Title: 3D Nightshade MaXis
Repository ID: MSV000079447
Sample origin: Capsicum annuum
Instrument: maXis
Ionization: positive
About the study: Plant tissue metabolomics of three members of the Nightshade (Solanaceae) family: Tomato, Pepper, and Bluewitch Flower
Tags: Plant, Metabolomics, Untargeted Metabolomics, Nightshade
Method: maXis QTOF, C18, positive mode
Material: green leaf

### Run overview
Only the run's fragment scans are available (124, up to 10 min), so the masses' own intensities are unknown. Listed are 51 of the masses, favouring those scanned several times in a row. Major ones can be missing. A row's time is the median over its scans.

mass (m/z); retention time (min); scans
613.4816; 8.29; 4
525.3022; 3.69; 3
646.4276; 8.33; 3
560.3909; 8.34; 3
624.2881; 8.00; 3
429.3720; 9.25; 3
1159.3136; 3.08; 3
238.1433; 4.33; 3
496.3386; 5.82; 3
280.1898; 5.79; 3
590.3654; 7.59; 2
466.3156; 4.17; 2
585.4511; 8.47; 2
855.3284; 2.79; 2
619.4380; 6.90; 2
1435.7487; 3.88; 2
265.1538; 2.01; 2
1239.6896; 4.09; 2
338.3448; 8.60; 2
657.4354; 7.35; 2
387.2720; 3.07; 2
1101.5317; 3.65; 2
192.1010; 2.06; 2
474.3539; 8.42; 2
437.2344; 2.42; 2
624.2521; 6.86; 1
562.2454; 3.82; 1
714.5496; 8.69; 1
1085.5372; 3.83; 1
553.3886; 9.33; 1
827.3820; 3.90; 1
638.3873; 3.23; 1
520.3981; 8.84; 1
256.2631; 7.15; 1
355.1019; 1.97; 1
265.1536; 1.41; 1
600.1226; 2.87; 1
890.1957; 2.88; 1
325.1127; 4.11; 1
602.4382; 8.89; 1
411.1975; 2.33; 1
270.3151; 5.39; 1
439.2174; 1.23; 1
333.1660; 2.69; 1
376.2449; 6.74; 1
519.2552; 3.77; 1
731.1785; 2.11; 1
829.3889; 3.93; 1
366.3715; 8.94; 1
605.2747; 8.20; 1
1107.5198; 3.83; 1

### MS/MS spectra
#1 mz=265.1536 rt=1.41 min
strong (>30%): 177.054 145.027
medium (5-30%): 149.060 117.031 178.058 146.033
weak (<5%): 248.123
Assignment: C14H20N2O3, seen as [M+H]+. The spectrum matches Feruloylputrescine, COc1cc(C=CC(=O)NCCCCN)ccc1O (MSI level 2).
Peak assignments:
- 177.054 C10H9O3+ feruloyl acylium
- 149.060 C9H9O2+ (*C=Cc1ccc(O)c(OC)c1)
- 145.027 C9H5O2+

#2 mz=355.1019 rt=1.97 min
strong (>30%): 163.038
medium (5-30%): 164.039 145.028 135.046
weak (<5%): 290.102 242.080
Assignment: [M+H]+ of C16H18O9, probably Chlorogenic Acid, O=C(C=Cc1ccc(O)c(O)c1)OC1CC(O)(C(=O)O)CC(O)C1O.
Peak assignments:
- 163.038 C9H7O3+ caffeoyl acylium
- 145.028 C9H5O2+
Chance of each structure for C16H18O9 [M+H]+:
- Chlorogenic Acid, O=C(C=Cc1ccc(O)c(O)c1)OC1CC(O)(C(=O)O)CC(O)C1O: 86%
- Cryptochlorogenic acid, O=C(C=Cc1ccc(O)c(O)c1)OC1C(O)CC(O)(C(=O)O)CC1O: 4%
- something else: 10%

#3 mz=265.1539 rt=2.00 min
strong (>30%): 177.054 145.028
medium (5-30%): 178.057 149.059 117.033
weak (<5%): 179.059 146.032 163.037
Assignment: Level 2: Feruloylputrescine | C14H20N2O3 | [M+H]+ | COc1cc(C=CC(=O)NCCCCN)ccc1O.
Peak assignments:
- 177.054 C10H9O3+ feruloyl acylium
- 149.059 C9H9O2+ (*C=Cc1ccc(O)c(OC)c1)
- 145.028 C9H5O2+
- 117.033 C8H5O+

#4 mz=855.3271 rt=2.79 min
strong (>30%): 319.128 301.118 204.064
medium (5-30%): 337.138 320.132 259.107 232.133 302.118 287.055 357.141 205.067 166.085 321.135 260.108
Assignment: C41H51N4O16+; most likely C41H50N4O16 as [M+H]+. No structure assigned.
Peak assignments:
- 319.128 C16H19N2O5+
- 301.118 C16H17N2O4+
- 259.107 C14H15N2O3+
- 232.133 C14H18NO2+

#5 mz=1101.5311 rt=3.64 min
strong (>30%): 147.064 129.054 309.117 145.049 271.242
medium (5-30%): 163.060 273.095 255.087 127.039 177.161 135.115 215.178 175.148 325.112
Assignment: C50H85O26+; most likely C50H84O26 as [M+H]+. No structure assigned. Class: Prenol lipids.
Peak assignments:
- 325.112 C12H21O10+
- 309.117 C12H21O9+
- 273.095 C12H17O7+
- 271.242 C20H31+
- 255.087 C12H15O6+
- 215.178 C16H23+
- 175.148 C13H19+
- 163.060 C6H11O5+
- 147.064 C6H11O4+
- 145.049 C6H9O4+
- 129.054 C6H9O3+
- 127.039 C6H7O3+
Chance of each structure for C50H84O26 [M+H]+:
- C=CC(C)(CCC=C(C)CCC=C(C)CCC=C(C)COC1OC(COC2OC(C)C(O)C(O)C2O)C(O)C(O)C1OC1OC(CO)C(O)C(O)C1O)OC1OC(CO)C(O)C(O)C1OC1OC(CO)C(O)C(O)C1O: 20%
- Capsianoside III, C=CC(C)(CCC=C(C)CCC=C(C)CCC=C(C)COC1OC(CO)C(O)C(O)C1OC1OC(COC2OC(C)C(O)C(O)C2O)C(O)C(O)C1O)OC1OC(CO)C(O)C(O)C1OC1OC(CO)C(O)C(O)C1O: 17%
- C=CC(C)(CCC=C(C)CCC=C(C)CCC=C(C)COC1OC(COC2OC(C)C(O)C(O)C2O)C(O)C(O)C1OC1OC(CO)C(O)C(O)C1O)OC1OC(CO)C(OC2OC(CO)C(O)C(O)C2O)C(O)C1O: 5%
- C=CC(C)(CCC=C(C)CCC=C(C)C(O)CC=C(C)COC1OC(COC2OC(C)C(O)C(O)C2O)C(OC2OC(C)C(O)C(O)C2O)C(O)C1O)OC1OC(CO)C(O)C(O)C1OC1OC(CO)C(O)C(O)C1O: 4%
- something else: 54%

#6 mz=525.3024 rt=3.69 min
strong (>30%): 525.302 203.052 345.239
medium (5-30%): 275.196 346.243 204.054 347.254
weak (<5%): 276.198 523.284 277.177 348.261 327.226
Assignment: C26H46NaO9+; most likely C26H46O9 as [M+Na]+. No structure assigned. Class: Prenol lipids.
Peak assignments:
- 525.302 C26H46NaO9+ (precursor)
- 347.254 C20H36NaO3+
- 345.239 C20H34NaO3+
- 275.196 C16H28NaO2+
- 203.052 C6H12NaO6+

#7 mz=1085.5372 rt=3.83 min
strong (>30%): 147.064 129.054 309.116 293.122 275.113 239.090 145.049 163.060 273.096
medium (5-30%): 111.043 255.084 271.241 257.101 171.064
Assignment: [M+H]+ of C50H84O25. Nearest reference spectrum Capsianoside ii, C=CC(C)(CCC=C(C)CCC=C(C)CCC=C(C)COC1OC(C)C(O)C(OC2OC(COC3OC(C)C(O)C(O)C3O)C(O)C(O)C2O)C1O)OC1OC(CO)C(O)C(O)C1OC1OC(CO)C(O)C(O)C1O; the fit is partial, so an isomer is as likely. (Lipids and lipid-like molecules / Prenol lipids).
Peak assignments:
- 309.116 C12H21O9+
- 293.122 C12H21O8+
- 275.113 C12H19O7+
- 273.096 C12H17O7+
- 271.241 C20H31+
- 257.101 C12H17O6+
- 255.084 C12H15O6+
- 239.090 C12H15O5+
- 171.064 C8H11O4+
- 163.060 C6H11O5+
- 147.064 C6H11O4+
- 145.049 C6H9O4+
- 129.054 C6H9O3+
- 111.043 C6H7O2+

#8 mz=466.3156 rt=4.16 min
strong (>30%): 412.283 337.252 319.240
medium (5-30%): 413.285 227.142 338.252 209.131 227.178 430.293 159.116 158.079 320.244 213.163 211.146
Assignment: [M+H]+ of C26H43NO6. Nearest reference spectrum glycocholic acid, CC(CCC(=O)NCC(=O)O)C1CCC2C3C(O)CC4CC(O)CCC4(C)C3CC(O)C12C; the fit is partial, so an isomer is as likely.
Peak assignments:
- 430.293 C26H40NO4+ (2 H2O lost)
- 412.283 C26H38NO3+ (3 H2O lost)
- 338.252 C16H36NO6+
- 337.252 C24H33O+
- 319.240 C24H31+
- 227.178 C17H23+
- 227.142 C16H19O+
- 213.163 C16H21+
- 209.131 C16H17+
- 159.116 C12H15+

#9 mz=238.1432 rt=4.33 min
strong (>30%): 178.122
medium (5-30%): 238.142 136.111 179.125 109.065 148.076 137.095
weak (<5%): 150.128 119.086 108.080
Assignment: C13H20NO3+; most likely C13H19NO3 as [M+H]+. No structure assigned.
Peak assignments:
- 238.142 C13H20NO3+ (precursor)
- 178.122 C11H16NO+ (C2H4O2 lost)
- 148.076 C9H10NO+ (C4H10O2 lost)
- 137.095 C9H13O+
- 136.111 C9H14N+
- 109.065 C7H9O+

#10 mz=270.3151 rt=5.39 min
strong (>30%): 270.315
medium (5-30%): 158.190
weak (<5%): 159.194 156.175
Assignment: [M]+ of C18H40N, probably Dimethyldioctylammonium, CCCCCCCC[N+](C)(C)CCCCCCCC. Class: Organonitrogen compounds.
Peak assignments:
- 270.315 C18H40N+ (precursor)
- 158.190 C10H24N+
- 156.175 C10H22N+
Chance of each structure for C18H40N [M]+:
- Dimethyldioctylammonium, CCCCCCCC[N+](C)(C)CCCCCCCC: 83%
- something else: 17%

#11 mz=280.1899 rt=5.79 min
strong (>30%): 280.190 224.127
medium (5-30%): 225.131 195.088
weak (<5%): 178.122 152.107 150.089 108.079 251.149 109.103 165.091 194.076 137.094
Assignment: C16H26NO3+; most likely C16H25NO3 as [M+H]+. No structure assigned.
Peak assignments:
- 280.190 C16H26NO3+ (precursor)
- 224.127 C12H18NO3+ (C4H8 lost)
- 178.122 C11H16NO+
- 152.107 C9H14NO+

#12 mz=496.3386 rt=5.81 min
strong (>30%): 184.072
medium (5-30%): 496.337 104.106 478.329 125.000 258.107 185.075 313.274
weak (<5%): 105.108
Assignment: [M+H]+ of LPC 16:0, C24H50NO7P (rule-based lipid annotation).
Peak assignments:
- 496.337 C24H51NO7P+ (precursor)
- 478.329 C24H49NO6P+ (H2O lost)
- 313.274 C19H37O3+
- 184.072 C5H15NO4P+
- 125.000 C2H6O4P+
- 104.106 C5H14NO+

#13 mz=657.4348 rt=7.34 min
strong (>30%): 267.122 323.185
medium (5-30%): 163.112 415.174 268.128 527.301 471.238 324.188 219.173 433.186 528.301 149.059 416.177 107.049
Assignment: Tentatively CC(C)(C)c1cc(CCC(=O)OCC(CO)(CO)COC(=O)CCc2cc(C(C)(C)C)c(O)c(C(C)(C)C)c2)cc(C(C)(C)C)c1O (C39H60O8, [M+H]+). Class: Benzene and substituted derivatives.
Peak assignments:
- 527.301 C31H43O7+
- 471.238 C27H35O7+
- 433.186 C23H29O8+
- 415.174 C23H27O7+
- 323.185 C18H27O5+
- 267.122 C14H19O5+
- 219.173 C15H23O+
- 163.112 C11H15O+
- 149.059 C9H9O2+
- 107.049 C7H7O+
Chance of each structure for C39H60O8 [M+H]+:
- CC(C)(C)c1cc(CCC(=O)OCC(CO)(CO)COC(=O)CCc2cc(C(C)(C)C)c(O)c(C(C)(C)C)c2)cc(C(C)(C)C)c1O: 65%
- CC(C)(C)c1cc(CCC(=O)OCC(C)(COC(=O)CCc2cc(C(C)(C)C)c(O)c(C(C)(C)C)c2)C(O)O)cc(C(C)(C)C)c1O: 7%
- something else: 28%

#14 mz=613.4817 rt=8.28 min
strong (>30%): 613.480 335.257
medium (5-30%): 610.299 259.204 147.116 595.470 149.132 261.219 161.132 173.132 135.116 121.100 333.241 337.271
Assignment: C39H65O5+; most likely C39H64O5 as [M+H]+. No structure assigned. Class: Glycerolipids.
Peak assignments:
- 613.480 C39H65O5+ (precursor)
- 595.470 C39H63O4+ (H2O lost)
- 337.271 C21H37O3+
- 335.257 C21H35O3+
- 333.241 C21H33O3+
- 261.219 C18H29O+
- 259.204 C18H27O+
- 173.132 C13H17+
- 161.132 C12H17+
- 149.132 C11H17+
- 147.116 C11H15+
- 135.116 C10H15+
- 121.100 C9H13+

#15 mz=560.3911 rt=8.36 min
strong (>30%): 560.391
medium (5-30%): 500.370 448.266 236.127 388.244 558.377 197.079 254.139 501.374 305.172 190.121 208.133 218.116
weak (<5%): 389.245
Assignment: C31H55NNaO6+; most likely C31H55NO6 as [M+Na]+. No structure assigned.
Peak assignments:
- 560.391 C31H55NNaO6+ (precursor)
- 500.370 C29H51NNaO4+ (C2H4O2 lost)
- 448.266 C23H39NNaO6+
- 388.244 C21H35NNaO4+
- 305.172 C16H26NaO4+
- 254.139 C13H20NO4+
- 208.133 C12H18NO2+
- 197.079 C8H14NaO4+
- 190.121 C10H17NNaO+

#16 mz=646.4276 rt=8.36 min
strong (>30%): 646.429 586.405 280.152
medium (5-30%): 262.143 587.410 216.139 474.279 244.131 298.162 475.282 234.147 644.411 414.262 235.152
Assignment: C35H61NNaO8+; most likely C35H61NO8 as [M+Na]+. No structure assigned.
Peak assignments:
- 646.429 C35H61NNaO8+ (precursor)
- 586.405 C33H57NNaO6+ (C2H4O2 lost)
- 474.279 C25H41NNaO6+
- 414.262 C23H37NNaO4+
- 298.162 C13H25NNaO5+
- 216.139 C14H18NO+

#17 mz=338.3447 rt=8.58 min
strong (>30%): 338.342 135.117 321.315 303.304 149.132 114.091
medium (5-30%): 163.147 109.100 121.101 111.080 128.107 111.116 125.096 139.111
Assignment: Likely the lipid FA 22:1 amide (C22H43NO, [M+H]+).
Peak assignments:
- 338.342 C22H44NO+ (precursor)
- 321.315 C22H41O+ (NH3 lost)
- 303.304 C22H39+ (H2O + NH3 lost)
- 163.147 C12H19+
- 149.132 C11H17+
- 139.111 C9H15O+
- 135.117 C10H15+
- 128.107 C7H14NO+
- 125.096 C8H13O+
- 121.101 C9H13+
- 114.091 C6H12NO+
- 111.116 C8H15+
- 111.080 C7H11O+
- 109.100 C8H13+

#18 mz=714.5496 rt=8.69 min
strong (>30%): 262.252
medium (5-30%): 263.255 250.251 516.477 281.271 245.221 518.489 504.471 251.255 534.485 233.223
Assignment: A weak lead: HexCer 34:2;O3, C40H75NO9, [M+H]+.
Peak assignments:
- 534.485 C34H64NO3+
- 518.489 C34H64NO2+
- 516.477 C34H62NO2+
- 262.252 C18H32N+
- 250.251 C17H32N+

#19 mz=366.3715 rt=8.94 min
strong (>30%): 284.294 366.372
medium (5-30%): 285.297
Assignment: Tentatively N-cyclohexyloctadecanamide, CCCCCCCCCCCCCCCCCC(=O)NC1CCCCC1 or a related isomer (C24H47NO, [M+H]+).
Peak assignments:
- 366.372 C24H48NO+ (precursor)
- 284.294 C18H38NO+ (C6H10 lost)

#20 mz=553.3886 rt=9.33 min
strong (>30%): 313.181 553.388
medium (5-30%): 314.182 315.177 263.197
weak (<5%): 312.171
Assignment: C30H58NaO5S+; most likely C30H58O5S as [M+Na]+. No structure assigned.
Peak assignments:
- 553.388 C30H58NaO5S+ (precursor)
- 263.197 C15H28NaO2+
Chance of each structure for C30H58O5S [M+Na]+:
- Didodecyl 3,3'-sulphinylbispropionate, CCCCCCCCCCCCOC(=O)CC[S+]([O-])CCC(=O)OCCCCCCCCCCCC: 37%
- something else: 63%

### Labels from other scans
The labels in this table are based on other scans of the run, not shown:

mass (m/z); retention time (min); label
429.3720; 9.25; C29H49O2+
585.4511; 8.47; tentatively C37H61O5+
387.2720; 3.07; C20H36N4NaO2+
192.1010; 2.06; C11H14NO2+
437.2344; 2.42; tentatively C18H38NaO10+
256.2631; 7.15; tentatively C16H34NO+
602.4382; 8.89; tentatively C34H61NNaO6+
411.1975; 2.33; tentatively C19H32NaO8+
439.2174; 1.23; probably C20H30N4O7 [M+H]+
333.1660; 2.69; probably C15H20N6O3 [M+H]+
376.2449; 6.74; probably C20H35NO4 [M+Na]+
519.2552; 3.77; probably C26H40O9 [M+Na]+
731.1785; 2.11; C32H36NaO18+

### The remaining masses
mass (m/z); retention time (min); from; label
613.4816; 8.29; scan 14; probably C39H64O5 [M+H]+
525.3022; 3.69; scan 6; probably C26H46O9 [M+Na]+
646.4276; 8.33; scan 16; probably C35H61NO8 [M+Na]+
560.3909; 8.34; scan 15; probably C31H55NO6 [M+Na]+
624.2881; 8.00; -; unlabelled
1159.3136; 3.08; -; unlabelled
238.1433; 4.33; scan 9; probably C13H19NO3 [M+H]+
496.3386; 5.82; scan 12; LPC 16:0, C24H50NO7P [M+H]+
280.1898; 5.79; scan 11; probably C16H25NO3 [M+H]+
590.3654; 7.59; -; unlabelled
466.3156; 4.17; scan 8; tentatively glycocholic acid or an isomer, C26H43NO6 [M+H]+
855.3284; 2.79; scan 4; probably C41H50N4O16 [M+H]+
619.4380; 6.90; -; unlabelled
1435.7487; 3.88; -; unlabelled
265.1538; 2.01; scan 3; putatively Feruloylputrescine, C14H20N2O3 [M+H]+
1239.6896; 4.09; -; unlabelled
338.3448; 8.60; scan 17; likely FA 22:1 amide, C22H43NO [M+H]+, usually a lab contaminant
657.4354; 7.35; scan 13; tentatively CC(C)(C)c1cc(CCC(=O)OCC(CO)(CO)COC(=O)CCc2cc(C(C)(C)C)c(O)c(C(C)(C)C)c2)cc(C(C)(C)C)c1O, C39H60O8 [M+H]+, usually a lab contaminant
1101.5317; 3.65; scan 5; probably C50H84O26 [M+H]+
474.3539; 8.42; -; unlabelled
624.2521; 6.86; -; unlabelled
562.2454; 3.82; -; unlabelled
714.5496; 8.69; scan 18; tentatively HexCer 34:2;O3, C40H75NO9 [M+H]+
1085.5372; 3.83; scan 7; tentatively Capsianoside ii or an isomer, C50H84O25 [M+H]+
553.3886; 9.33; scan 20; probably C30H58O5S [M+Na]+
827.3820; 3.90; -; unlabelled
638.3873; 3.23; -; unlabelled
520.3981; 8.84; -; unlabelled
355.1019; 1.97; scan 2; likely Chlorogenic Acid, C16H18O9 [M+H]+
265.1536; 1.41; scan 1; putatively Feruloylputrescine, C14H20N2O3 [M+H]+
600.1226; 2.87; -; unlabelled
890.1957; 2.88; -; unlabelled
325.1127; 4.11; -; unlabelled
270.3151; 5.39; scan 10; likely Dimethyldioctylammonium, C18H40N [M]+, usually a lab contaminant
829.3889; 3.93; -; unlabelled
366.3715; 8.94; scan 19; tentatively N-cyclohexyloctadecanamide or an isomer, C24H47NO [M+H]+, usually a lab contaminant
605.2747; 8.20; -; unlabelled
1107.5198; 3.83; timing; probably [M+Na]+ of the molecule that gives 1085.5372 (tentatively Capsianoside ii or an isomer)

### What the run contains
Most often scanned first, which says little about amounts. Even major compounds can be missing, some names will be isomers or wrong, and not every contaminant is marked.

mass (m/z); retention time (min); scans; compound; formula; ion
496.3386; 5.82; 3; LPC 16:0; C24H50NO7P; [M+H]+
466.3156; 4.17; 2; tentatively glycocholic acid or an isomer; C26H43NO6; [M+H]+
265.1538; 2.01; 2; putatively Feruloylputrescine; C14H20N2O3; [M+H]+
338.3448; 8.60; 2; likely FA 22:1 amide, usually a lab contaminant; C22H43NO; [M+H]+
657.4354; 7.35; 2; tentatively CC(C)(C)c1cc(CCC(=O)OCC(CO)(CO)COC(=O)CCc2cc(C(C)(C)C)c(O)c(C(C)(C)C)c2)cc(C(C)(C)C)c1O, usually a lab contaminant; C39H60O8; [M+H]+
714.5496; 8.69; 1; tentatively HexCer 34:2;O3; C40H75NO9; [M+H]+
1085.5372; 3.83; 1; tentatively Capsianoside ii or an isomer; C50H84O25; [M+H]+
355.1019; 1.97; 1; likely Chlorogenic Acid; C16H18O9; [M+H]+
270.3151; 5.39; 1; likely Dimethyldioctylammonium, usually a lab contaminant; C18H40N; [M]+
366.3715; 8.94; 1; tentatively N-cyclohexyloctadecanamide or an isomer, usually a lab contaminant; C24H47NO; [M+H]+